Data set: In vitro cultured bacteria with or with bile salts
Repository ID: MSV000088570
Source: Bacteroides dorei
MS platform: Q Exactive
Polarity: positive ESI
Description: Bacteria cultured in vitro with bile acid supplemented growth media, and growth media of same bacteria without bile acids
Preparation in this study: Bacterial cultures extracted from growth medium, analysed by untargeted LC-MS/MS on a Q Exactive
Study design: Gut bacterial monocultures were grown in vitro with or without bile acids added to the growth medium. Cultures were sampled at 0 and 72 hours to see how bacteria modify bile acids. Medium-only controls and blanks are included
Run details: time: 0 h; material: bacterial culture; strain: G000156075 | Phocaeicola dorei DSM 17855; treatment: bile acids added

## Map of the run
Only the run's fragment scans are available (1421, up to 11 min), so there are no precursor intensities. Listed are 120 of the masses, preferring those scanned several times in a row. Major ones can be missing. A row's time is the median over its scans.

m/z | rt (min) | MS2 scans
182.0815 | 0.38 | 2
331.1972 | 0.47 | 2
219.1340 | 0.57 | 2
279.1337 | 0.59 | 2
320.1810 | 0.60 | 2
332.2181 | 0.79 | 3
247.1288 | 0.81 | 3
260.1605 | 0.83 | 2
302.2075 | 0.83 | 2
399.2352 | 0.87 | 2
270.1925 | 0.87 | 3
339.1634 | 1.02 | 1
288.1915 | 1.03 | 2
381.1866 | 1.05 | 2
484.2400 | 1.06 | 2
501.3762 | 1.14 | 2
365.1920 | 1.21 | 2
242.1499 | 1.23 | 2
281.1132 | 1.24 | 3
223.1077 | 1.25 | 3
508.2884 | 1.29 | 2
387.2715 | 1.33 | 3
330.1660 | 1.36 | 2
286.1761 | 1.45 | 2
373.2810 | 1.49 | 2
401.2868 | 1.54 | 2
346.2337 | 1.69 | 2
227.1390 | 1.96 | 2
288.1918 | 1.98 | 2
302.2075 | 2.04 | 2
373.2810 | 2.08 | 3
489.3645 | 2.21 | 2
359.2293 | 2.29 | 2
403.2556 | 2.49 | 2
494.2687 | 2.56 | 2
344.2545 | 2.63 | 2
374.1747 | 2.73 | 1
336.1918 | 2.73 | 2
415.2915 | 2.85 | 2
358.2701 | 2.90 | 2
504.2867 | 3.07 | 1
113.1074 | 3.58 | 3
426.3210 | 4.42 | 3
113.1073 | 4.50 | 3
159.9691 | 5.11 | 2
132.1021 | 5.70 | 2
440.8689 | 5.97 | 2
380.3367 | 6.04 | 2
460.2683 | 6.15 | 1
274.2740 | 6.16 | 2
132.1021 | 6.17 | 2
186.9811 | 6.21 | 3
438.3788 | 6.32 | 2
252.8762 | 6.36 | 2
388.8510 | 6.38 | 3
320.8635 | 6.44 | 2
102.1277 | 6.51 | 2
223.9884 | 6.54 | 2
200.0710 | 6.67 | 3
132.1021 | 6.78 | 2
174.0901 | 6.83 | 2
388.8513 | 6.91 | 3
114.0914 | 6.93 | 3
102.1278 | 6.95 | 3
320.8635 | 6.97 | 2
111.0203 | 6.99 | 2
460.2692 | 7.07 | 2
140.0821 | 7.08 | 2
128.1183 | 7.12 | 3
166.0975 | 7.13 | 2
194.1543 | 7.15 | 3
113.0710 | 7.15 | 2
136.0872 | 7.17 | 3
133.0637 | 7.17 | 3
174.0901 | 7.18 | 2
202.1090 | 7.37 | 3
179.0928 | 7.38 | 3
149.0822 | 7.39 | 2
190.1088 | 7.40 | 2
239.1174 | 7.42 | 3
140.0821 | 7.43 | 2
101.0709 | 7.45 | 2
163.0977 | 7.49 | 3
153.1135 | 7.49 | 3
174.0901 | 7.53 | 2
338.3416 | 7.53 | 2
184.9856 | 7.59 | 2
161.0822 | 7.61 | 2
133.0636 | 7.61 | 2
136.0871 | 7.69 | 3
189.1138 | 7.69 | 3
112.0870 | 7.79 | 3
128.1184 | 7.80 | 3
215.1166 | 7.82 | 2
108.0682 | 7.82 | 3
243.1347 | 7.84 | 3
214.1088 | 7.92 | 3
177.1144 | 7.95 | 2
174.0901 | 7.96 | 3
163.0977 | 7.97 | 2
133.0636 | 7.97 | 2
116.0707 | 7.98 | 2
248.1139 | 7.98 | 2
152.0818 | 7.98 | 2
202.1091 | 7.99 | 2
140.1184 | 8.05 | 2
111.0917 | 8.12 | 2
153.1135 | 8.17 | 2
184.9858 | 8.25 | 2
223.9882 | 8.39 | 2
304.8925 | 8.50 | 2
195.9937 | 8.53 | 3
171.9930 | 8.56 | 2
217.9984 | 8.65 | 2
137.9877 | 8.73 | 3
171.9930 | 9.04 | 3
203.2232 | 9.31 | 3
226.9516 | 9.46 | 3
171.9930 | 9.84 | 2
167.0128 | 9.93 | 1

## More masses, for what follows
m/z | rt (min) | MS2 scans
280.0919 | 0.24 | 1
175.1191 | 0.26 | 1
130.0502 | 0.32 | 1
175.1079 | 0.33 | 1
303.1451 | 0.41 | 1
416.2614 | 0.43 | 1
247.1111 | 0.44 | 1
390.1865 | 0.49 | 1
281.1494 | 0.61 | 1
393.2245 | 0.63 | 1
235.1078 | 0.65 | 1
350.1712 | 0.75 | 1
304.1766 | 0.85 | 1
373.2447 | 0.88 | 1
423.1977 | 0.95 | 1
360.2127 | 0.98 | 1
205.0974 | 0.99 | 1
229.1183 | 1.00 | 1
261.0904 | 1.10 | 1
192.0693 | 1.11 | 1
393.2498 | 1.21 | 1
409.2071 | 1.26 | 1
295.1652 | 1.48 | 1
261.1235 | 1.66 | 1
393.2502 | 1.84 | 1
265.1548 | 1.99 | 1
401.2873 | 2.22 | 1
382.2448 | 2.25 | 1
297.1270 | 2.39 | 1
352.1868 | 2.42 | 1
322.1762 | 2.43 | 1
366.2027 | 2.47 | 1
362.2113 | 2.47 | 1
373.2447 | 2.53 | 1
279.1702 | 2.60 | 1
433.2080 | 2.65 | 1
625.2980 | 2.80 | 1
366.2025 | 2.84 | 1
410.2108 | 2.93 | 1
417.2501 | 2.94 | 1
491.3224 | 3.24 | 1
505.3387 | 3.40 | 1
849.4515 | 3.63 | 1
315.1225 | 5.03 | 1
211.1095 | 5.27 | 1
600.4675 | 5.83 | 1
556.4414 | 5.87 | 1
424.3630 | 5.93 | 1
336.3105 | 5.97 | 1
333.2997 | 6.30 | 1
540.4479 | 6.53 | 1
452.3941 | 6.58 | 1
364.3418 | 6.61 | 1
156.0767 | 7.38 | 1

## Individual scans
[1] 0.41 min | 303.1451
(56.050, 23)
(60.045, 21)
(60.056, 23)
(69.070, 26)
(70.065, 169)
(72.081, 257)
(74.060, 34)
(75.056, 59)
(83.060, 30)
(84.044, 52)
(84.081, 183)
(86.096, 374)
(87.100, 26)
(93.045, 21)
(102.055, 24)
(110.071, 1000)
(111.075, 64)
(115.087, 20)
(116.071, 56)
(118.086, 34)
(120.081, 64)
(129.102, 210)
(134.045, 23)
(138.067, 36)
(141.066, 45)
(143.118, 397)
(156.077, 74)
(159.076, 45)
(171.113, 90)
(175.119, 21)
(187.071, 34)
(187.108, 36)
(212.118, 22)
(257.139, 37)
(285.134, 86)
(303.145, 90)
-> Tentatively Histidinyl-Phenylalanine, NC(Cc1cnc[nH]1)C(=O)NC(Cc1ccccc1)C(=O)O or a related isomer (C15H18N4O3, [M+H]+). Estimated probability 0.51.
Possible structures for C15H18N4O3 [M+H]+ (probability): 14% Histidinyl-Phenylalanine, NC(Cc1cnc[nH]1)C(=O)NC(Cc1ccccc1)C(=O)O | 6% Phe-his, NC(Cc1ccccc1)C(=O)NC(Cc1cnc[nH]1)C(=O)O | 80% none of these
Peaks: m/z 70.065 C4H8N+ | m/z 72.081 C4H10N+ | m/z 75.056 C2H7N2O+ | m/z 84.044 C4H6NO+ | m/z 84.081 C5H10N+ | m/z 86.096 C5H12N+ | m/z 110.071 C5H8N3+ (loss of C10H11NO3) | m/z 116.071 C5H10NO2+ (loss of C10H9N3O) | m/z 120.081 C8H10N+ (loss of C7H9N3O3) | m/z 129.102 C6H13N2O+ (loss of C9H6N2O2) | m/z 141.066 C6H9N2O2+ (loss of C9H10N2O) | m/z 143.118 C7H15N2O+ (loss of C8H4N2O2) | m/z 156.077 C6H10N3O2+ (loss of C9H9NO) | m/z 159.076 C6H11N2O3+ (loss of C9H8N2) | m/z 171.113 C8H15N2O2+ (loss of C7H4N2O) | m/z 285.134 C15H17N4O2+ (loss of H2O) | m/z 303.145 C15H19N4O3+ precursor

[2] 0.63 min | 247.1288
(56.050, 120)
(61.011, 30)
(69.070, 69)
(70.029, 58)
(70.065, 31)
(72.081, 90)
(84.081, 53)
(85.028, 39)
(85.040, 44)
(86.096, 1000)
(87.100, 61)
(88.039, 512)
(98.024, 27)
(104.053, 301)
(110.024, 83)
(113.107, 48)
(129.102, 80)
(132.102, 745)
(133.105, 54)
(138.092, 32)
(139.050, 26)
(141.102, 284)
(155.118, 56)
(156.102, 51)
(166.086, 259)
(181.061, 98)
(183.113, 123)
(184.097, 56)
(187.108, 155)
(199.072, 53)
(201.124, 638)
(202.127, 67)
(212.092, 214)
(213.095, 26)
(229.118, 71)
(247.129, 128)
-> [M+H]+, C10H18N2O5, C(=O)(O)C(CC(C)C)NC(=O)C(N)CC(=O)O, aspartylleucine [level 2] Regioisomers cannot be ruled out by MS2.
Peaks: m/z 56.050 C3H6N+ (loss of C7H13NO5) | m/z 69.070 C5H9+ (loss of C5H10N2O5) | m/z 70.029 C3H4NO+ (loss of C7H15NO4) | m/z 70.065 C4H8N+ (loss of C6H11NO5) | m/z 72.081 C4H10N+ (loss of C6H9NO5) | m/z 84.081 C5H10N+ (loss of C5H9NO5) | m/z 85.040 C3H5N2O+ (loss of C7H14O4) | m/z 86.096 C5H12N+ (loss of C5H7NO5) | m/z 88.039 C3H6NO2+ (loss of C7H13NO3) | m/z 98.024 C4H4NO2+ (loss of C6H15NO3) | m/z 110.024 C5H4NO2+ | m/z 113.107 C6H13N2+ (loss of C4H6O5) | m/z 129.102 C6H13N2O+ (loss of C4H6O4) | m/z 132.102 C6H14NO2+ (loss of C4H5NO3) | m/z 141.102 C7H13N2O+ (loss of C3H6O4) | m/z 155.118 C8H15N2O+ (loss of C2H4O4) | m/z 156.102 C8H14NO2+ (loss of C2H5NO3) | m/z 166.086 C9H12NO2+ | m/z 183.113 C9H15N2O2+ (loss of CH2O2 + H2O) | m/z 184.097 C9H14NO3+ (loss of CH5NO2) | m/z 187.108 C8H15N2O3+ (loss of C2H4O2) | m/z 201.124 C9H17N2O3+ (loss of CH2O2) | m/z 212.092 C10H14NO4+ (loss of H2O + NH3) | m/z 229.118 C10H17N2O4+ (loss of H2O) | m/z 247.129 C10H19N2O5+ precursor

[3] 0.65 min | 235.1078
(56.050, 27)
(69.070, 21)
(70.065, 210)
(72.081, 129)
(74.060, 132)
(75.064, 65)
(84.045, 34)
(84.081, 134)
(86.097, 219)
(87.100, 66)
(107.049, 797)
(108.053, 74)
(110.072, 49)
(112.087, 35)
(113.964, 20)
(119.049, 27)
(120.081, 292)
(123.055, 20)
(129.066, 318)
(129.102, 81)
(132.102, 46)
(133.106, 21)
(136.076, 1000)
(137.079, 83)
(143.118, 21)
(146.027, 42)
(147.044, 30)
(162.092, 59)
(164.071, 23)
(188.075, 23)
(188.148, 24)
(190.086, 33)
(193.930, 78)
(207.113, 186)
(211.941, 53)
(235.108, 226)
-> Tentatively cyclo(L-Tyr-Ala), CC1NC(=O)C(Cc2ccc(O)cc2)NC1=O or a related isomer (C12H14N2O3, [M+H]+). Estimated probability 0.69. Likely class: Carboxylic acids and derivatives.
Peaks: m/z 70.065 C4H8N+ (loss of C8H7NO3) | m/z 72.081 C4H10N+ (loss of C8H5NO3) | m/z 74.060 C3H8NO+ (loss of C9H7NO2) | m/z 84.081 C5H10N+ (loss of C7H5NO3) | m/z 107.049 C7H7O+ (loss of C5H8N2O2) | m/z 120.081 C8H10N+ (loss of C4H5NO3) | m/z 129.066 C5H9N2O2+ (loss of C7H6O) | m/z 136.076 C8H10NO+ (loss of C4H5NO2) | m/z 162.092 C10H12NO+ (loss of C2H3NO2) | m/z 207.113 C11H15N2O2+ (loss of CO) | m/z 235.108 C12H15N2O3+ precursor

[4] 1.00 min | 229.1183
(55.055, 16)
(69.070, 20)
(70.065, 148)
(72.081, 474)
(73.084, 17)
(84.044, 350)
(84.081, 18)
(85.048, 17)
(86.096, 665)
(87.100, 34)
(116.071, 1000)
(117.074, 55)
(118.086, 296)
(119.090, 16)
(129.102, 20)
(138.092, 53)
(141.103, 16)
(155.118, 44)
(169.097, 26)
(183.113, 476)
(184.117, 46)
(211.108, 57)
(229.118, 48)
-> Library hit: Pyroglutamylvaline; C10H16N2O4; [M+H]+; CC(C)C(NC(=O)C1CCC(=O)N1)C(=O)O.
Peaks: m/z 55.055 C4H7+ (loss of C6H10N2O4) | m/z 69.070 C5H9+ (loss of C5H8N2O4) | m/z 70.065 C4H8N+ pyrrolinium (proline/pyrrolidine immonium) | m/z 72.081 C4H10N+ valine immonium | m/z 84.044 C4H6NO+ (loss of C6H11NO3) | m/z 86.096 C5H12N+ (loss of C5H5NO4) | m/z 116.071 C5H10NO2+ (loss of C5H7NO2) | m/z 118.086 C5H12NO2+ (loss of C5H5NO2) | m/z 138.092 C8H12NO+ (loss of C2H5NO3) | m/z 155.118 C8H15N2O+ (loss of C2H2O3) | m/z 183.113 C9H15N2O2+ (loss of CH2O2) | m/z 211.108 C10H15N2O3+ (loss of H2O) | m/z 229.118 C10H17N2O4+ precursor

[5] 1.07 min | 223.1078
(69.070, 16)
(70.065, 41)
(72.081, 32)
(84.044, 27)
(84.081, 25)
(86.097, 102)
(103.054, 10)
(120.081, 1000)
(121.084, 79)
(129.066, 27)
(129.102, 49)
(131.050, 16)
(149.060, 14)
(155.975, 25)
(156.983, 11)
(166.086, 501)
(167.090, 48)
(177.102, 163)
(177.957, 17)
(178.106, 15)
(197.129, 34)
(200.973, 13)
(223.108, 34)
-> [M+H]+ of Glycyl-L-phenylalanine (C11H14N2O3); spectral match. NCC(=O)NC(Cc1ccccc1)C(=O)O.
Peaks: m/z 103.054 C8H7+ (loss of C3H8N2O3) | m/z 120.081 C8H10N+ phenylalanine immonium | m/z 131.050 C9H7O+ (loss of C2H8N2O2) | m/z 149.060 C9H9O2+ (loss of C2H6N2O) | m/z 166.086 C9H12NO2+ (loss of C2H3NO) | m/z 177.102 C10H13N2O+ (loss of CH2O2) | m/z 223.108 C11H15N2O3+ precursor

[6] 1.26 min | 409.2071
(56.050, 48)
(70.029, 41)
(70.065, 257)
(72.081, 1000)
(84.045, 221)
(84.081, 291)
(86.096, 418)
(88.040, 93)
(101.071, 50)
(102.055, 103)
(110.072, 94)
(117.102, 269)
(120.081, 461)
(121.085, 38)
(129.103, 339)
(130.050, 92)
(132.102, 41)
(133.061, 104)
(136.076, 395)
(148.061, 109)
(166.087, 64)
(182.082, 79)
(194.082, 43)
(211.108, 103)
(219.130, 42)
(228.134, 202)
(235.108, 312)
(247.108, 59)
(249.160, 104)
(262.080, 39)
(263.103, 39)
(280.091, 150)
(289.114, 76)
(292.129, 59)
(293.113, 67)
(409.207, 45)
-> Tentatively Val-Gln-Tyr, CC(C)C(N)C(=O)NC(CCC(N)=O)C(=O)NC(Cc1ccc(O)cc1)C(=O)O or a related isomer (C19H28N4O6, [M+H]+). Estimated probability 0.52.
Possible structures for C19H28N4O6 [M+H]+ (probability): 41% Val-Gln-Tyr, CC(C)C(N)C(=O)NC(CCC(N)=O)C(=O)NC(Cc1ccc(O)cc1)C(=O)O | 59% none of these
Peaks: m/z 56.050 C3H6N+ | m/z 70.029 C3H4NO+ | m/z 70.065 C4H8N+ | m/z 72.081 C4H10N+ | m/z 84.045 C4H6NO+ | m/z 84.081 C5H10N+ | m/z 86.096 C5H12N+ | m/z 88.040 C3H6NO2+ | m/z 101.071 C4H9N2O+ | m/z 102.055 C4H8NO2+ | m/z 110.072 C5H8N3+ | m/z 117.102 C5H13N2O+ | m/z 120.081 C8H10N+ | m/z 129.103 C6H13N2O+ | m/z 130.050 C5H8NO3+ | m/z 132.102 C6H14NO2+ | m/z 133.061 C4H9N2O3+ | m/z 136.076 C8H10NO+ | m/z 148.061 C5H10NO4+ | m/z 166.087 C9H12NO2+ | m/z 182.082 C9H12NO3+ | m/z 194.082 C10H12NO3+ | m/z 211.108 C10H15N2O3+ (loss of C9H14N2O3) | m/z 228.134 C10H18N3O3+ (loss of C9H11NO3) | m/z 235.108 C12H15N2O3+ (loss of C7H14N2O3) | m/z 247.108 C13H15N2O3+ (loss of C6H14N2O3) | m/z 249.160 C14H21N2O2+ (loss of C5H8N2O4) | m/z 289.114 C10H17N4O6+ (loss of C9H12) | m/z 292.129 C14H18N3O4+ (loss of C5H11NO2) | m/z 293.113 C14H17N2O5+ (loss of C5H12N2O) | m/z 409.207 C19H29N4O6+ precursor

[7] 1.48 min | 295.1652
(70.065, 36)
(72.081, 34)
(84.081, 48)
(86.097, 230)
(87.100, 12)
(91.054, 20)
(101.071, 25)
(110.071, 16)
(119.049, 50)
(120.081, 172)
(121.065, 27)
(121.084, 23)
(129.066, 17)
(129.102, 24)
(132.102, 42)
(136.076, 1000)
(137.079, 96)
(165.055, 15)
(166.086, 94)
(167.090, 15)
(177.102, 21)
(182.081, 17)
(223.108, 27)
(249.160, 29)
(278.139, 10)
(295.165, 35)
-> H-Tyr-Leu-OH, C15H22N2O4, [M+H]+, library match (level 2). SMILES Oc1ccc(CC(N)C(=O)NC(CC(C)C)C(=O)O)cc1 No standard was run, so an isomer is possible.
Peaks: m/z 70.065 C4H8N+ | m/z 72.081 C4H10N+ | m/z 84.081 C5H10N+ | m/z 86.097 C5H12N+ | m/z 91.054 C7H7+ | m/z 119.049 C8H7O+ (loss of C7H16N2O3) | m/z 120.081 C8H10N+ (loss of C7H13NO4) | m/z 121.065 C8H9O+ (loss of C7H14N2O3) | m/z 129.102 C6H13N2O+ (loss of C9H10O3) | m/z 132.102 C6H14NO2+ (loss of C9H9NO2) | m/z 136.076 C8H10NO+ (loss of C7H13NO3) | m/z 166.086 C9H12NO2+ (loss of C6H11NO2) | m/z 177.102 C10H13N2O+ (loss of C5H10O3) | m/z 249.160 C14H21N2O2+ (loss of CH2O2) | m/z 278.139 C15H20NO4+ (loss of NH3) | m/z 295.165 C15H23N2O4+ precursor

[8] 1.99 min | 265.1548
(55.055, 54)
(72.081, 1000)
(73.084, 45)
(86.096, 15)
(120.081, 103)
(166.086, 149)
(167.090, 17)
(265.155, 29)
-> [M+H]+, C14H20N2O3, CC(C)C(N)C(=O)NC(Cc1ccccc1)C(=O)O, Valylphenylalanine [level 2].
Peaks: m/z 55.055 C4H7+ | m/z 72.081 C4H10N+ valine immonium | m/z 86.096 C5H12N+ (loss of C9H9NO3) | m/z 120.081 C8H10N+ phenylalanine immonium | m/z 166.086 C9H12NO2+ (loss of C5H9NO) | m/z 265.155 C14H21N2O3+ precursor

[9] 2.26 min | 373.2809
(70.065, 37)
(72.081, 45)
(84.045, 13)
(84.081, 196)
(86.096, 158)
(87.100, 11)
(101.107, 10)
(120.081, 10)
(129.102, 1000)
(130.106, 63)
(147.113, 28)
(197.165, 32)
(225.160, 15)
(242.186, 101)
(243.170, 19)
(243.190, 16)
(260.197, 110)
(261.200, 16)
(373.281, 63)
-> Tentatively Lys-Ile-Leu, CCC(C)C(NC(=O)C(N)CCCCN)C(=O)NC(CC(C)C)C(=O)O or a related isomer (C18H36N4O4, [M+H]+). Estimated probability 0.52.
Peaks: m/z 72.081 C4H10N+ | m/z 84.081 C5H10N+ | m/z 86.096 C5H12N+ | m/z 129.102 C6H13N2O+ | m/z 242.186 C12H24N3O2+ (loss of C6H13NO2) | m/z 260.197 C12H26N3O3+ (loss of C6H11NO) | m/z 373.281 C18H37N4O4+ precursor

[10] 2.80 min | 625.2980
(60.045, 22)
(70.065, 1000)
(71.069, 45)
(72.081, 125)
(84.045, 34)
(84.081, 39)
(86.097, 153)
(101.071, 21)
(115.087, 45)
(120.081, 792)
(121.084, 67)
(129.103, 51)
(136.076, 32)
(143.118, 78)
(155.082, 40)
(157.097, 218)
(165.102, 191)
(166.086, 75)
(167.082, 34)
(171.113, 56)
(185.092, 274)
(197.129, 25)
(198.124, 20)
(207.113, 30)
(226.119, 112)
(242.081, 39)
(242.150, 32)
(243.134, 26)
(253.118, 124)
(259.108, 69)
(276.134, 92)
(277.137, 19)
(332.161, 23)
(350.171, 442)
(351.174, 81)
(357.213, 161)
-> Tentatively NC(=O)CCC(NC(=O)C(N)Cc1ccccc1)C(=O)N1CCCC1C(=O)NC(CO)C(=O)NC(Cc1ccccc1)C(=O)O or a related isomer (C31H40N6O8, [M+H]+). Estimated probability 0.60.
Peaks: m/z 70.065 C4H8N+ | m/z 72.081 C4H10N+ | m/z 86.097 C5H12N+ | m/z 115.087 C5H11N2O+ | m/z 120.081 C8H10N+ | m/z 129.103 C6H13N2O+ | m/z 143.118 C7H15N2O+ | m/z 155.082 C7H11N2O2+ | m/z 157.097 C7H13N2O2+ | m/z 165.102 C9H13N2O+ | m/z 166.086 C9H12NO2+ | m/z 171.113 C8H15N2O2+ | m/z 185.092 C8H13N2O3+ | m/z 226.119 C10H16N3O3+ | m/z 253.118 C12H17N2O4+ | m/z 259.108 C14H15N2O3+ | m/z 276.134 C14H18N3O3+ | m/z 350.171 C17H24N3O5+ | m/z 357.213 C16H29N4O5+

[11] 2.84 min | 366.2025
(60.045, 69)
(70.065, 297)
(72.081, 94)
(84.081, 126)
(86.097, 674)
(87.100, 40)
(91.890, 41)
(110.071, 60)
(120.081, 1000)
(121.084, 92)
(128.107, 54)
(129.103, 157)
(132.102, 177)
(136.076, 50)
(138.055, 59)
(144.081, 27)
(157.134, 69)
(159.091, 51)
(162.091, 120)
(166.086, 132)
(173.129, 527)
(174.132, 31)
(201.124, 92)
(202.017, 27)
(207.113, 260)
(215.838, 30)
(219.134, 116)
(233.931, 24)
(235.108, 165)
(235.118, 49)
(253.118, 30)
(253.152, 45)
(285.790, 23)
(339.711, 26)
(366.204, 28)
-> Tentatively Leu-Ser-Phe, CC(C)CC(N)C(=O)NC(CO)C(=O)NC(Cc1ccccc1)C(=O)O or a related isomer (C18H27N3O5, [M+H]+). Estimated probability 0.52. Likely class: Polypeptides.
Peaks: m/z 60.045 C2H6NO+ | m/z 70.065 C4H8N+ | m/z 72.081 C4H10N+ | m/z 84.081 C5H10N+ | m/z 86.097 C5H12N+ | m/z 110.071 C5H8N3+ | m/z 120.081 C8H10N+ | m/z 128.107 C7H14NO+ | m/z 129.103 C6H13N2O+ | m/z 132.102 C6H14NO2+ | m/z 136.076 C8H10NO+ | m/z 138.055 C7H8NO2+ | m/z 157.134 C8H17N2O+ | m/z 159.091 C10H11N2+ | m/z 162.091 C10H12NO+ | m/z 166.086 C9H12NO2+ | m/z 173.129 C8H17N2O2+ (loss of C10H11NO3) | m/z 201.124 C9H17N2O3+ (loss of C9H11NO2) | m/z 207.113 C11H15N2O2+ (loss of C7H13NO3) | m/z 219.134 C9H19N2O4+ (loss of C9H9NO) | m/z 235.108 C12H15N2O3+ (loss of C6H13NO2) | m/z 366.204 C18H28N3O5+ precursor

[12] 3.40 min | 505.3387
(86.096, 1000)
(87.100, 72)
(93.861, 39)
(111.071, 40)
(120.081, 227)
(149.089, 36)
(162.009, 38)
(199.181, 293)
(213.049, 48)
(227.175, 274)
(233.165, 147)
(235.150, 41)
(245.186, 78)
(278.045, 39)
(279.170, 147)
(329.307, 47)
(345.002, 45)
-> Tentatively CC(C)CC(N)C(=O)NC(CC(C)C)C(=O)NC(CC(C)C)C(=O)NC(Cc1ccccc1)C(=O)O or a related isomer (C27H44N4O5, [M+H]+). Estimated probability 0.52.
Possible structures for C27H44N4O5 [M+H]+ (probability): 15% CC(C)CC(N)C(=O)NC(CC(C)C)C(=O)NC(CC(C)C)C(=O)NC(Cc1ccccc1)C(=O)O | 6% CCC(C)C(N)C(=O)NC(C(=O)NC(C(=O)NC(Cc1ccccc1)C(=O)O)C(C)CC)C(C)CC | 79% none of these
Peaks: m/z 86.096 C5H12N+ | m/z 120.081 C8H10N+ | m/z 199.181 C11H23N2O+ | m/z 227.175 C12H23N2O2+ | m/z 233.165 C14H21N2O+ | m/z 245.186 C12H25N2O3+ | m/z 279.170 C15H23N2O3+

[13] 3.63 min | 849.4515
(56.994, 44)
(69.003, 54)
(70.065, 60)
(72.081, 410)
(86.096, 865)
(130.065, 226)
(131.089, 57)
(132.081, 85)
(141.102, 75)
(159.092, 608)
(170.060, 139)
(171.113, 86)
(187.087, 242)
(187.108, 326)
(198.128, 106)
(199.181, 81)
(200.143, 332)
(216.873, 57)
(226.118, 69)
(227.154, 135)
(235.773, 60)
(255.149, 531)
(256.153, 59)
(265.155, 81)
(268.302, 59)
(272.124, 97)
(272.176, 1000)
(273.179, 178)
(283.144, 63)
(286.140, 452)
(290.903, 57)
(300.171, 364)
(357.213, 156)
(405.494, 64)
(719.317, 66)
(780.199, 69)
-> Tentatively CCC(C)C(NC(=O)C(N)Cc1c[nH]c2ccccc12)C(=O)NC(CC(C)C)C(=O)NCC(=O)NC(CC(=O)O)C(=O)NC(C(=O)NC(Cc1ccccc1)C(=O)O)C(C)C or a related isomer (C43H60N8O10, [M+H]+). Estimated probability 0.52.
Peaks: m/z 70.065 C4H8N+ | m/z 72.081 C4H10N+ | m/z 86.096 C5H12N+ | m/z 130.065 C9H8N+ | m/z 132.081 C9H10N+ | m/z 141.102 C7H13N2O+ | m/z 159.092 C10H11N2+ | m/z 170.060 C11H8NO+ | m/z 171.113 C8H15N2O2+ | m/z 187.087 C11H11N2O+ | m/z 187.108 C8H15N2O3+ | m/z 198.128 C14H16N+ | m/z 199.181 C11H23N2O+ | m/z 200.143 C14H18N+ | m/z 226.118 C10H16N3O3+ | m/z 227.154 C15H19N2+ | m/z 255.149 C16H19N2O+ | m/z 265.155 C14H21N2O3+ | m/z 272.124 C11H18N3O5+ | m/z 272.176 C16H22N3O+ | m/z 283.144 C17H19N2O2+ | m/z 286.140 C12H20N3O5+ | m/z 300.171 C17H22N3O2+ | m/z 719.317 C35H43N8O9+ (loss of C8H18O)

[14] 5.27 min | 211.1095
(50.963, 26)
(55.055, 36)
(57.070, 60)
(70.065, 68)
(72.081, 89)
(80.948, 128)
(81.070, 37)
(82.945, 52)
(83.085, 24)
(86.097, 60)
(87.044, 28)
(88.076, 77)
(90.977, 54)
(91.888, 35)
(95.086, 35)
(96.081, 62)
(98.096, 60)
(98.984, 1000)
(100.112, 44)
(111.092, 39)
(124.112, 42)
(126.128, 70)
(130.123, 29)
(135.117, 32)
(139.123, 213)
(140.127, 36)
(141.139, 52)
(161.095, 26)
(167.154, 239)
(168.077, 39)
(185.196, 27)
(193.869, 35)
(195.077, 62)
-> Tentatively Di-n-butyl phosphate, CCCCOP(=O)(O)OCCCC or a related isomer (C8H19O4P, [M+H]+). Estimated probability 0.67.
Possible structures for C8H19O4P [M+H]+ (probability): 41% Di-n-butyl phosphate, CCCCOP(=O)(O)OCCCC | 8% 2-Ethylhexyl dihydrogen phosphate, CCCCC(CC)COP(=O)(O)O | 6% Octyl dihydrogen phosphate, CCCCCCCCOP(=O)(O)O | 45% none of these
Peaks: m/z 57.070 C4H9+ (loss of C4H11O4P) | m/z 98.984 H4O4P+ (loss of C8H16)

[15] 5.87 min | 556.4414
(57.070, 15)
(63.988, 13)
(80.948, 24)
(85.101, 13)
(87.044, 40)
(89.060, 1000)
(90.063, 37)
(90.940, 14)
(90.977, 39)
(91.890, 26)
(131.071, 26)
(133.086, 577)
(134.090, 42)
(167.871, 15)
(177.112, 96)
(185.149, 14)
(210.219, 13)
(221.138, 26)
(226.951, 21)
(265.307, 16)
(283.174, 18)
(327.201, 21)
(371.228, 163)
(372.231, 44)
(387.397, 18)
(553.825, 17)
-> Likely Octaethylene glycol monododecyl ether, CCCCCCCCCCCCOCCOCCOCCOCCOCCOCCOCCOCCO or a close isomer (C28H58O9, [M+NH4]+). Estimated probability 0.73.
Peaks: m/z 89.060 C4H9O2+ | m/z 133.086 C6H13O3+ | m/z 177.112 C8H17O4+ | m/z 371.228 C16H35O9+ (loss of C12H27N)

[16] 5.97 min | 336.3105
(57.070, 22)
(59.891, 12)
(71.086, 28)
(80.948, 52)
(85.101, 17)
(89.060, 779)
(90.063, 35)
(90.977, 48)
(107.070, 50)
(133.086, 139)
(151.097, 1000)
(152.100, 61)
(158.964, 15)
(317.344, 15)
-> Likely Triethylene Glycol Monododecyl Ether, CCCCCCCCCCCCOCCOCCOCCO or a close isomer (C18H38O4, [M+NH4]+). Estimated probability 0.78.
Peaks: m/z 107.070 C4H11O3+ | m/z 151.097 C6H15O4+ (loss of C12H27N)

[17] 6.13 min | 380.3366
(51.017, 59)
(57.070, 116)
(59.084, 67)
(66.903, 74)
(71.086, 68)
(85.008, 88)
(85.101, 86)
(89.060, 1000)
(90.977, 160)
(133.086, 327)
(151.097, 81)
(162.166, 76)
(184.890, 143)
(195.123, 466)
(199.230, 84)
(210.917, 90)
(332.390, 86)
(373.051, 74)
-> Likely 3,6,9,12-Tetraoxatetracosan-1-ol, CCCCCCCCCCCCOCCOCCOCCOCCO or a close isomer (C20H42O5, [M+NH4]+). Estimated probability 0.80. Likely class: Organooxygen compounds.
Peaks: m/z 57.070 C4H9+ | m/z 71.086 C5H11+ | m/z 85.101 C6H13+ | m/z 151.097 C6H15O4+ | m/z 195.123 C8H19O5+ (loss of C12H27N)

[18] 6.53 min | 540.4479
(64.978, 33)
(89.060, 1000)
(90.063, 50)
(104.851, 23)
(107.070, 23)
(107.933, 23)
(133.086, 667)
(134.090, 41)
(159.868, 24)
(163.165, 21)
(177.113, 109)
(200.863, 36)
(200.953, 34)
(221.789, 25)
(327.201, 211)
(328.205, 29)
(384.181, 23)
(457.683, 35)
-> Tentatively CCCCCCCCCCCCCCOCCOCCOCCOCCOCCOCCOCCO or a related isomer (C28H58O8, [M+NH4]+). Estimated probability 0.59.
Peaks: m/z 327.201 C14H31O8+

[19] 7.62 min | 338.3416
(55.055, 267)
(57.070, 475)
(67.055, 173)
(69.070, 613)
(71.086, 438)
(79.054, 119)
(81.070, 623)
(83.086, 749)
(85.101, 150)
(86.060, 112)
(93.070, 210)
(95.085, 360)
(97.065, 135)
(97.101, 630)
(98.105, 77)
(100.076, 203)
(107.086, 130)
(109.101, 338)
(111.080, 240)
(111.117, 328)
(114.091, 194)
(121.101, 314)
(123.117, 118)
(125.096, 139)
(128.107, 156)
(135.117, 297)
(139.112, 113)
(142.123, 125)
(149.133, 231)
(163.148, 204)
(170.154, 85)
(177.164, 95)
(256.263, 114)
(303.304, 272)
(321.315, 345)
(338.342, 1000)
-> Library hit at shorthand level: FA 22:1 amide | C22H43NO | [M+H]+. The chain is known only by its carbons and double bonds.
Peaks: m/z 55.055 C4H7+ | m/z 57.070 C4H9+ | m/z 67.055 C5H7+ | m/z 69.070 C5H9+ | m/z 71.086 C5H11+ | m/z 79.054 C6H7+ | m/z 81.070 C6H9+ | m/z 83.086 C6H11+ | m/z 85.101 C6H13+ | m/z 86.060 C4H8NO+ | m/z 93.070 C7H9+ | m/z 95.085 C7H11+ | m/z 97.065 C6H9O+ | m/z 97.101 C7H13+ | m/z 100.076 C5H10NO+ | m/z 107.086 C8H11+ | m/z 109.101 C8H13+ | m/z 111.080 C7H11O+ | m/z 111.117 C8H15+ | m/z 114.091 C6H12NO+ | m/z 121.101 C9H13+ | m/z 123.117 C9H15+ | m/z 125.096 C8H13O+ | m/z 128.107 C7H14NO+ | m/z 135.117 C10H15+ | m/z 139.112 C9H15O+ (loss of C13H29N) | m/z 142.123 C8H16NO+ (loss of C14H28) | m/z 149.133 C11H17+ | m/z 163.148 C12H19+ | m/z 170.154 C10H20NO+ (loss of C12H24) | m/z 177.164 C13H21+ | m/z 303.304 C22H39+ (loss of H2O + NH3) | m/z 321.315 C22H41O+ (loss of NH3) | m/z 338.342 C22H44NO+ precursor

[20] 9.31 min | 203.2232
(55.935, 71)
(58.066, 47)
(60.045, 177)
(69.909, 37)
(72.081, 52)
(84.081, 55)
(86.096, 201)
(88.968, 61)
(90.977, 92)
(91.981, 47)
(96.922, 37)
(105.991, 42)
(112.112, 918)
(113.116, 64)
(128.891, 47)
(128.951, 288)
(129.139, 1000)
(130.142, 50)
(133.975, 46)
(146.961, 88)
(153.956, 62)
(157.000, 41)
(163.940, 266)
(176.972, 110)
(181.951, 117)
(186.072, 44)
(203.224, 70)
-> Likely Spermine, NCCCNCCCCNCCCN (C10H26N4, [M+H]+). Much of the strong signal is not assigned to this ion.

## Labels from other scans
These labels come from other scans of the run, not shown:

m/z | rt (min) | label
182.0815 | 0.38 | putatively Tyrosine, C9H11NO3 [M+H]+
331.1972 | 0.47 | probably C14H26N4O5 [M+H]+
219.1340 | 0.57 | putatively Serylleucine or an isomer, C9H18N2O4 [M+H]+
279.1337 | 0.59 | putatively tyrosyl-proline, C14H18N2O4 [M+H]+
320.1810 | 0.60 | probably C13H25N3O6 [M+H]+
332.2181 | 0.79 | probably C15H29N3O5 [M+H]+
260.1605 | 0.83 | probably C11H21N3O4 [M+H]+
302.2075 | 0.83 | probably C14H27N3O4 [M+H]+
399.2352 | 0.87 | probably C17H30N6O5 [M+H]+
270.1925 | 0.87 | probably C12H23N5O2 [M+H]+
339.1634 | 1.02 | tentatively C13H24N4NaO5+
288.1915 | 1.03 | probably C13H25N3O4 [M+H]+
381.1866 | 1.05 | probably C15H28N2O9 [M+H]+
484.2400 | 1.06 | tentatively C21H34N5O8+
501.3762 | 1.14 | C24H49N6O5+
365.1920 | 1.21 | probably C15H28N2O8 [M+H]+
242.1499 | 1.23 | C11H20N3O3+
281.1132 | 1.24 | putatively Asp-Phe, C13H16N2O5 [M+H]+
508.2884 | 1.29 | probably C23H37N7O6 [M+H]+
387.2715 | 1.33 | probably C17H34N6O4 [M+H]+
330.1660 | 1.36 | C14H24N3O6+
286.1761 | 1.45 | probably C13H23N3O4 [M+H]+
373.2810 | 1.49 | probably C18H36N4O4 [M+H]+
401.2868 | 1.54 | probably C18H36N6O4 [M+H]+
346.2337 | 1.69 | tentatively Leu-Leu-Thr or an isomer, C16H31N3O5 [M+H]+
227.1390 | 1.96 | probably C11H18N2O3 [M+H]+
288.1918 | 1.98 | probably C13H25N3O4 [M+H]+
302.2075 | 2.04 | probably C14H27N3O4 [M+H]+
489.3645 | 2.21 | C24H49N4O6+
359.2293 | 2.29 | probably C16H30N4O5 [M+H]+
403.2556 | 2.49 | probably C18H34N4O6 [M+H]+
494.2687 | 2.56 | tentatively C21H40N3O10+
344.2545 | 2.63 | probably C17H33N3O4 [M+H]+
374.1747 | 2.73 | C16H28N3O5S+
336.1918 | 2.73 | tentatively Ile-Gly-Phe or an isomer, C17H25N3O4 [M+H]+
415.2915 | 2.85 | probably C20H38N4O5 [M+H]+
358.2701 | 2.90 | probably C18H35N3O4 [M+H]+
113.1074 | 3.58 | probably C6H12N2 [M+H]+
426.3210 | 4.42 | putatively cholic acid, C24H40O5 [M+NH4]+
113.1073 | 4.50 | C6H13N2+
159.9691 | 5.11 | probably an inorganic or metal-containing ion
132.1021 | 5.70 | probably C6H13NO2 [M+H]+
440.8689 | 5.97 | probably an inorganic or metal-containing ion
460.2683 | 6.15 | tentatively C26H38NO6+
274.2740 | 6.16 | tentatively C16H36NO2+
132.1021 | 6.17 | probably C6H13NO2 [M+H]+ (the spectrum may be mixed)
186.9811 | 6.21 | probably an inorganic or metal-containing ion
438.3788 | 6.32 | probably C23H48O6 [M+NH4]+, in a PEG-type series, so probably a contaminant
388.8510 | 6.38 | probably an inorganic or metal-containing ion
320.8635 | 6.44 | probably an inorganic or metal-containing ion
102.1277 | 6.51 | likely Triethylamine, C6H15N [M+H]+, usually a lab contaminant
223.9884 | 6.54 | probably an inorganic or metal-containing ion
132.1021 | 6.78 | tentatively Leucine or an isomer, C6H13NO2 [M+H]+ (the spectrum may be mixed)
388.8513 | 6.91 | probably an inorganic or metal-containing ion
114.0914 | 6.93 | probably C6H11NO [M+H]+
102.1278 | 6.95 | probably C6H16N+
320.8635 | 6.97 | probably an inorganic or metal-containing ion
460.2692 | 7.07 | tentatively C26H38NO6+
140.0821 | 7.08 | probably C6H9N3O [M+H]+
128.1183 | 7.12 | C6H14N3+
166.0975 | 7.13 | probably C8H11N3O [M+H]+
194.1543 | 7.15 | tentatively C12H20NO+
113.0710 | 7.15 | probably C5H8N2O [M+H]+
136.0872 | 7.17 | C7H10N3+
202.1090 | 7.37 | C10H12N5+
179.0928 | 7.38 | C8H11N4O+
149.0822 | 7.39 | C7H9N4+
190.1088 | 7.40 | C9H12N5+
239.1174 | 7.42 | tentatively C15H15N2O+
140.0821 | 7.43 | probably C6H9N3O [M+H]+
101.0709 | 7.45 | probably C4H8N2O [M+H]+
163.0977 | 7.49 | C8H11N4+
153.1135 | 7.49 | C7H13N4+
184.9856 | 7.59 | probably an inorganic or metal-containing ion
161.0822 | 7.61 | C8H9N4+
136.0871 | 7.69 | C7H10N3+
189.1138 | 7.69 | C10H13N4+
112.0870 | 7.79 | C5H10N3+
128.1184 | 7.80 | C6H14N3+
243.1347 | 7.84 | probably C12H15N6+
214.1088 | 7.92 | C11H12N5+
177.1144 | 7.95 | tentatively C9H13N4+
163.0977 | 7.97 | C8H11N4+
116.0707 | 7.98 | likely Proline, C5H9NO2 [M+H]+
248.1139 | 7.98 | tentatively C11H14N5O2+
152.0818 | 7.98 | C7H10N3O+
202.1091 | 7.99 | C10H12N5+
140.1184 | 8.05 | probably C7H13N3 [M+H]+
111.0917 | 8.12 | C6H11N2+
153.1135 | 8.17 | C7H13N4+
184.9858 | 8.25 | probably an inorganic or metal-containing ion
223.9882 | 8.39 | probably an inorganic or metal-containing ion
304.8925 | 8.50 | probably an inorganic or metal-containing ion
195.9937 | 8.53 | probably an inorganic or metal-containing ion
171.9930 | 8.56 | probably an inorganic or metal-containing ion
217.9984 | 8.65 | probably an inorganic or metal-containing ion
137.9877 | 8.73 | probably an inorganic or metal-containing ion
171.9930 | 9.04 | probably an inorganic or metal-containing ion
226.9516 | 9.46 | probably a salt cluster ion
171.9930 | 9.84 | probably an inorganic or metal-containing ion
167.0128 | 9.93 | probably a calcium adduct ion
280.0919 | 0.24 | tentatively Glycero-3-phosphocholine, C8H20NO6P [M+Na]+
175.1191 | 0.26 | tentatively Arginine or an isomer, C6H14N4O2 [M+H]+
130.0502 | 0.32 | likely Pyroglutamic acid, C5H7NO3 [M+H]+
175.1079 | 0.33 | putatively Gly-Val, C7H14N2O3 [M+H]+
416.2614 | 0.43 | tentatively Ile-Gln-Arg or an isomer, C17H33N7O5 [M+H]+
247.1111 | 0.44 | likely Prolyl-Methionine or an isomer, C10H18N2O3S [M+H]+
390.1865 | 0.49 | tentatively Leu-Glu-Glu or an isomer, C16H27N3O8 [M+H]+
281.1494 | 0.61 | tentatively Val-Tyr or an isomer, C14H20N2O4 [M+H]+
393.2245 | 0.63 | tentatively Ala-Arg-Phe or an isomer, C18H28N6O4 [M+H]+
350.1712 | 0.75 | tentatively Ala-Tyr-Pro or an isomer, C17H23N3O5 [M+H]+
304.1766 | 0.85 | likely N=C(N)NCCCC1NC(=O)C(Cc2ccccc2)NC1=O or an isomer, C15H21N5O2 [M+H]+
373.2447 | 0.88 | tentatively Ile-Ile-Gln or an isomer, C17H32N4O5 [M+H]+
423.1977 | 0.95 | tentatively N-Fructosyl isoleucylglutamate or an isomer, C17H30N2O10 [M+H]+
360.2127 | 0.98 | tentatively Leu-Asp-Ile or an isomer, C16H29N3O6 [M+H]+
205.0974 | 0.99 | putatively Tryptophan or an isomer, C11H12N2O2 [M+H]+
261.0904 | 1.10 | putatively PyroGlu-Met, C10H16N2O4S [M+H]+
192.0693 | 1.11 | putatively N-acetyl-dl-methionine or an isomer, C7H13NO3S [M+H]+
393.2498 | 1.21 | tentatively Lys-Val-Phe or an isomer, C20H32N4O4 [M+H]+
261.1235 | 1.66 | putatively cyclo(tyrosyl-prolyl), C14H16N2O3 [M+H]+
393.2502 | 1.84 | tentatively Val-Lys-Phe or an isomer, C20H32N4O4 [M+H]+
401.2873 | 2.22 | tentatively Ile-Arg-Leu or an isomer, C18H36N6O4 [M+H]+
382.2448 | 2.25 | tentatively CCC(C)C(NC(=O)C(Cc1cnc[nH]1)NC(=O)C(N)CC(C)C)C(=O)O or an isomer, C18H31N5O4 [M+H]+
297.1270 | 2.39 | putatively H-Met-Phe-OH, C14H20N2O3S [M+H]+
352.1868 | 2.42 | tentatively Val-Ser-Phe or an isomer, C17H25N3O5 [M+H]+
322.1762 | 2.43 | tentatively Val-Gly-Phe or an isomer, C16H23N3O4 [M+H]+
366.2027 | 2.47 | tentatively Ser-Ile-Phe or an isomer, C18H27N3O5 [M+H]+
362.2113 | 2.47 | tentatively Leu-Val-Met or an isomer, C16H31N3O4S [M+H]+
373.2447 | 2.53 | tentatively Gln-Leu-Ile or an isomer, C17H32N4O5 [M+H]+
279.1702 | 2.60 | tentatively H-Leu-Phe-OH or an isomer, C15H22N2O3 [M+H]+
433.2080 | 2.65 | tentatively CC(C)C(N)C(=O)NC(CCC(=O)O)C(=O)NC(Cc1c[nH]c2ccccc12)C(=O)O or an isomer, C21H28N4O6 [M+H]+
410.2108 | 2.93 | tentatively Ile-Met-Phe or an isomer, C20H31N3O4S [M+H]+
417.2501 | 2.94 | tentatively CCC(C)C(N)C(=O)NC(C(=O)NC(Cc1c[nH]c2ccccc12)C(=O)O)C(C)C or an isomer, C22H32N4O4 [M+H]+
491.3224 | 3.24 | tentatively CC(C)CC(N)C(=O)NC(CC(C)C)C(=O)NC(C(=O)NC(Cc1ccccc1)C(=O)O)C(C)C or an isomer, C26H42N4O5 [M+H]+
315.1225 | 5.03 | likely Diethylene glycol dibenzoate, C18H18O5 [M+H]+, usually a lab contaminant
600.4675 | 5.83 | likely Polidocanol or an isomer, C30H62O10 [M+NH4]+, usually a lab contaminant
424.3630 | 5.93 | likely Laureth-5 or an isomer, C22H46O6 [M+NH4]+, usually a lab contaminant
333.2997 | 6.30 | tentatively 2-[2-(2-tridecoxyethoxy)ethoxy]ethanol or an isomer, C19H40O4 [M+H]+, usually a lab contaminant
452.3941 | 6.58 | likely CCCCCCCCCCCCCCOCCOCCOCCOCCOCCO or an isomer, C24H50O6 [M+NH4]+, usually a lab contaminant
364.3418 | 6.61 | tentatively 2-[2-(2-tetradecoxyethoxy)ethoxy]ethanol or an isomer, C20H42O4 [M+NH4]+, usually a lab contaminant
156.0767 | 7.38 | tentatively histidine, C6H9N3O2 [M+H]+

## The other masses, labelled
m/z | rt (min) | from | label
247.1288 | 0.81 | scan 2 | putatively aspartylleucine or an isomer, C10H18N2O5 [M+H]+
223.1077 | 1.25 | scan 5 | putatively Glycyl-L-phenylalanine, C11H14N2O3 [M+H]+
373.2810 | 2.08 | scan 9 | tentatively Lys-Ile-Leu or an isomer, C18H36N4O4 [M+H]+
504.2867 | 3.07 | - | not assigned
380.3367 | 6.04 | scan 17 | likely 3,6,9,12-Tetraoxatetracosan-1-ol or an isomer, C20H42O5 [M+NH4]+, usually a lab contaminant
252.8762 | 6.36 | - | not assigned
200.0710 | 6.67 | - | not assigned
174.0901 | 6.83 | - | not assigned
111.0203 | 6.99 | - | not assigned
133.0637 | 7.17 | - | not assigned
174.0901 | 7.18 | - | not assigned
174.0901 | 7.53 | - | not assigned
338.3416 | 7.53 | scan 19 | putatively FA 22:1 amide, C22H43NO [M+H]+, usually a lab contaminant
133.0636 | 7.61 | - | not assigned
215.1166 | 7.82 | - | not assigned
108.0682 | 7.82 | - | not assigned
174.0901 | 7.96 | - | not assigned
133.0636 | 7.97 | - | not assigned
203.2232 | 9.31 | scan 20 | likely Spermine, C10H26N4 [M+H]+ (the spectrum may be mixed)
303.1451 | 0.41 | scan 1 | tentatively Histidinyl-Phenylalanine or an isomer, C15H18N4O3 [M+H]+
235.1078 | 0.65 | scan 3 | tentatively cyclo(L-Tyr-Ala) or an isomer, C12H14N2O3 [M+H]+
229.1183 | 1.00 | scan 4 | putatively Pyroglutamylvaline, C10H16N2O4 [M+H]+
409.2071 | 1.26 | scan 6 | tentatively Val-Gln-Tyr or an isomer, C19H28N4O6 [M+H]+
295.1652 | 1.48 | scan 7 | putatively H-Tyr-Leu-OH or an isomer, C15H22N2O4 [M+H]+
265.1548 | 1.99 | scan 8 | putatively Valylphenylalanine, C14H20N2O3 [M+H]+
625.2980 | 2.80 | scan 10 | tentatively NC(=O)CCC(NC(=O)C(N)Cc1ccccc1)C(=O)N1CCCC1C(=O)NC(CO)C(=O)NC(Cc1ccccc1)C(=O)O or an isomer, C31H40N6O8 [M+H]+
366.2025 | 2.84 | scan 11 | tentatively Leu-Ser-Phe or an isomer, C18H27N3O5 [M+H]+
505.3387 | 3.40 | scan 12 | tentatively CC(C)CC(N)C(=O)NC(CC(C)C)C(=O)NC(CC(C)C)C(=O)NC(Cc1ccccc1)C(=O)O or an isomer, C27H44N4O5 [M+H]+
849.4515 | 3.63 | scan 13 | tentatively CCC(C)C(NC(=O)C(N)Cc1c[nH]c2ccccc12)C(=O)NC(CC(C)C)C(=O)NCC(=O)NC(CC(=O)O)C(=O)NC(C(=O)NC(Cc1ccccc1)C(=O)O)C(C)C or an isomer, C43H60N8O10 [M+H]+
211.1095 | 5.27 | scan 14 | tentatively Di-n-butyl phosphate or an isomer, C8H19O4P [M+H]+, usually a lab contaminant
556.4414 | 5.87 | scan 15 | likely Octaethylene glycol monododecyl ether or an isomer, C28H58O9 [M+NH4]+, usually a lab contaminant
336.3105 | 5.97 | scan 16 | likely Triethylene Glycol Monododecyl Ether or an isomer, C18H38O4 [M+NH4]+, usually a lab contaminant
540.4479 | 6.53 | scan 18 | tentatively CCCCCCCCCCCCCCOCCOCCOCCOCCOCCOCCOCCO or an isomer, C28H58O8 [M+NH4]+, usually a lab contaminant

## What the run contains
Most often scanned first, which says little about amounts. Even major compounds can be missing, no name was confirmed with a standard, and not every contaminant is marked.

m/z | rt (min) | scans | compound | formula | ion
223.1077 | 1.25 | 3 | putatively Glycyl-L-phenylalanine | C11H14N2O3 | [M+H]+
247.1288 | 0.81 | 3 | putatively aspartylleucine or an isomer | C10H18N2O5 | [M+H]+
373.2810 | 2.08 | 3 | tentatively Lys-Ile-Leu or an isomer | C18H36N4O4 | [M+H]+
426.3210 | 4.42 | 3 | putatively cholic acid | C24H40O5 | [M+NH4]+
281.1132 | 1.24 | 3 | putatively Asp-Phe | C13H16N2O5 | [M+H]+
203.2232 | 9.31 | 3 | likely Spermine (the spectrum may be mixed) | C10H26N4 | [M+H]+
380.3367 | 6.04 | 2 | likely 3,6,9,12-Tetraoxatetracosan-1-ol or an isomer, usually a lab contaminant | C20H42O5 | [M+NH4]+
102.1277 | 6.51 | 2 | likely Triethylamine, usually a lab contaminant | C6H15N | [M+H]+
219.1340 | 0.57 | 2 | putatively Serylleucine or an isomer | C9H18N2O4 | [M+H]+
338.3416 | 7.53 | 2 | putatively FA 22:1 amide, usually a lab contaminant | C22H43NO | [M+H]+
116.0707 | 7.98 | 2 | likely Proline | C5H9NO2 | [M+H]+
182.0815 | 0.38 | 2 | putatively Tyrosine | C9H11NO3 | [M+H]+
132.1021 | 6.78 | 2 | tentatively Leucine or an isomer (the spectrum may be mixed) | C6H13NO2 | [M+H]+
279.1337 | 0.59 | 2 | putatively tyrosyl-proline | C14H18N2O4 | [M+H]+
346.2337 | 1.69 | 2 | tentatively Leu-Leu-Thr or an isomer | C16H31N3O5 | [M+H]+
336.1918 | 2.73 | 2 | tentatively Ile-Gly-Phe or an isomer | C17H25N3O4 | [M+H]+
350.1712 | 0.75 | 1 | tentatively Ala-Tyr-Pro or an isomer | C17H23N3O5 | [M+H]+
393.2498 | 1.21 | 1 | tentatively Lys-Val-Phe or an isomer | C20H32N4O4 | [M+H]+
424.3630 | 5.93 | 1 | likely Laureth-5 or an isomer, usually a lab contaminant | C22H46O6 | [M+NH4]+
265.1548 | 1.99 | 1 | putatively Valylphenylalanine | C14H20N2O3 | [M+H]+
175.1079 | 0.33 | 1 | putatively Gly-Val | C7H14N2O3 | [M+H]+
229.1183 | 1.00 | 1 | putatively Pyroglutamylvaline | C10H16N2O4 | [M+H]+
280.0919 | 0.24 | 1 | tentatively Glycero-3-phosphocholine | C8H20NO6P | [M+Na]+
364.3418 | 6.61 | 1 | tentatively 2-[2-(2-tetradecoxyethoxy)ethoxy]ethanol or an isomer, usually a lab contaminant | C20H42O4 | [M+NH4]+
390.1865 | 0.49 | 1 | tentatively Leu-Glu-Glu or an isomer | C16H27N3O8 | [M+H]+
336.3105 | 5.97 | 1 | likely Triethylene Glycol Monododecyl Ether or an isomer, usually a lab contaminant | C18H38O4 | [M+NH4]+
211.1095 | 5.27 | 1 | tentatively Di-n-butyl phosphate or an isomer, usually a lab contaminant | C8H19O4P | [M+H]+
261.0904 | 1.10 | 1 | putatively PyroGlu-Met | C10H16N2O4S | [M+H]+
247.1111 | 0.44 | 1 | likely Prolyl-Methionine or an isomer | C10H18N2O3S | [M+H]+
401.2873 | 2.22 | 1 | tentatively Ile-Arg-Leu or an isomer | C18H36N6O4 | [M+H]+
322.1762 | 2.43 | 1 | tentatively Val-Gly-Phe or an isomer | C16H23N3O4 | [M+H]+
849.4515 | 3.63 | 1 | tentatively CCC(C)C(NC(=O)C(N)Cc1c[nH]c2ccccc12)C(=O)NC(CC(C)C)C(=O)NCC(=O)NC(CC(=O)O)C(=O)NC(C(=O)NC(Cc1ccccc1)C(=O)O)C(C)C or an isomer | C43H60N8O10 | [M+H]+
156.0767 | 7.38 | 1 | tentatively histidine | C6H9N3O2 | [M+H]+
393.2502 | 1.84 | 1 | tentatively Val-Lys-Phe or an isomer | C20H32N4O4 | [M+H]+
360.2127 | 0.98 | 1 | tentatively Leu-Asp-Ile or an isomer | C16H29N3O6 | [M+H]+
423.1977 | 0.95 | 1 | tentatively N-Fructosyl isoleucylglutamate or an isomer | C17H30N2O10 | [M+H]+
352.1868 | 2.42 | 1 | tentatively Val-Ser-Phe or an isomer | C17H25N3O5 | [M+H]+
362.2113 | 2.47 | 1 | tentatively Leu-Val-Met or an isomer | C16H31N3O4S | [M+H]+
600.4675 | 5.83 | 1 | likely Polidocanol or an isomer, usually a lab contaminant | C30H62O10 | [M+NH4]+
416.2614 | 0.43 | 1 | tentatively Ile-Gln-Arg or an isomer | C17H33N7O5 | [M+H]+
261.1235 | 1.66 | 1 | putatively cyclo(tyrosyl-prolyl) | C14H16N2O3 | [M+H]+
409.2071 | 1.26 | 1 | tentatively Val-Gln-Tyr or an isomer | C19H28N4O6 | [M+H]+
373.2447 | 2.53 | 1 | tentatively Gln-Leu-Ile or an isomer | C17H32N4O5 | [M+H]+
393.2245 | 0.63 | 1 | tentatively Ala-Arg-Phe or an isomer | C18H28N6O4 | [M+H]+
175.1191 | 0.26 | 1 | tentatively Arginine or an isomer | C6H14N4O2 | [M+H]+
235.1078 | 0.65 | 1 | tentatively cyclo(L-Tyr-Ala) or an isomer | C12H14N2O3 | [M+H]+
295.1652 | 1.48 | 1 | putatively H-Tyr-Leu-OH or an isomer | C15H22N2O4 | [M+H]+
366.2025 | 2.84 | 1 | tentatively Leu-Ser-Phe or an isomer | C18H27N3O5 | [M+H]+
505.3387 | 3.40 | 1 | tentatively CC(C)CC(N)C(=O)NC(CC(C)C)C(=O)NC(CC(C)C)C(=O)NC(Cc1ccccc1)C(=O)O or an isomer | C27H44N4O5 | [M+H]+
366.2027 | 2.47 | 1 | tentatively Ser-Ile-Phe or an isomer | C18H27N3O5 | [M+H]+
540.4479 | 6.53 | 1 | tentatively CCCCCCCCCCCCCCOCCOCCOCCOCCOCCOCCOCCO or an isomer, usually a lab contaminant | C28H58O8 | [M+NH4]+
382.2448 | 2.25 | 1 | tentatively CCC(C)C(NC(=O)C(Cc1cnc[nH]1)NC(=O)C(N)CC(C)C)C(=O)O or an isomer | C18H31N5O4 | [M+H]+
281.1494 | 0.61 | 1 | tentatively Val-Tyr or an isomer | C14H20N2O4 | [M+H]+
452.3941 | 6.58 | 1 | likely CCCCCCCCCCCCCCOCCOCCOCCOCCOCCO or an isomer, usually a lab contaminant | C24H50O6 | [M+NH4]+
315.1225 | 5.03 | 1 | likely Diethylene glycol dibenzoate, usually a lab contaminant | C18H18O5 | [M+H]+
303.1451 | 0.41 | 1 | tentatively Histidinyl-Phenylalanine or an isomer | C15H18N4O3 | [M+H]+
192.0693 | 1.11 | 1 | putatively N-acetyl-dl-methionine or an isomer | C7H13NO3S | [M+H]+
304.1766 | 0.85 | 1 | likely N=C(N)NCCCC1NC(=O)C(Cc2ccccc2)NC1=O or an isomer | C15H21N5O2 | [M+H]+
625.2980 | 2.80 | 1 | tentatively NC(=O)CCC(NC(=O)C(N)Cc1ccccc1)C(=O)N1CCCC1C(=O)NC(CO)C(=O)NC(Cc1ccccc1)C(=O)O or an isomer | C31H40N6O8 | [M+H]+
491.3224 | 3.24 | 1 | tentatively CC(C)CC(N)C(=O)NC(CC(C)C)C(=O)NC(C(=O)NC(Cc1ccccc1)C(=O)O)C(C)C or an isomer | C26H42N4O5 | [M+H]+
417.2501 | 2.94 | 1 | tentatively CCC(C)C(N)C(=O)NC(C(=O)NC(Cc1c[nH]c2ccccc12)C(=O)O)C(C)C or an isomer | C22H32N4O4 | [M+H]+
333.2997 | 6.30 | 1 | tentatively 2-[2-(2-tridecoxyethoxy)ethoxy]ethanol or an isomer, usually a lab contaminant | C19H40O4 | [M+H]+
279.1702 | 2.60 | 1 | tentatively H-Leu-Phe-OH or an isomer | C15H22N2O3 | [M+H]+
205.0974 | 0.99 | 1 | putatively Tryptophan or an isomer | C11H12N2O2 | [M+H]+
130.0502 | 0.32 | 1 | likely Pyroglutamic acid | C5H7NO3 | [M+H]+
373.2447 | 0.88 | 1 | tentatively Ile-Ile-Gln or an isomer | C17H32N4O5 | [M+H]+
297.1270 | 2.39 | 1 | putatively H-Met-Phe-OH | C14H20N2O3S | [M+H]+
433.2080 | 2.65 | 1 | tentatively CC(C)C(N)C(=O)NC(CCC(=O)O)C(=O)NC(Cc1c[nH]c2ccccc12)C(=O)O or an isomer | C21H28N4O6 | [M+H]+
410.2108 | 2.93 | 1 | tentatively Ile-Met-Phe or an isomer | C20H31N3O4S | [M+H]+
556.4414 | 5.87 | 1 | likely Octaethylene glycol monododecyl ether or an isomer, usually a lab contaminant | C28H58O9 | [M+NH4]+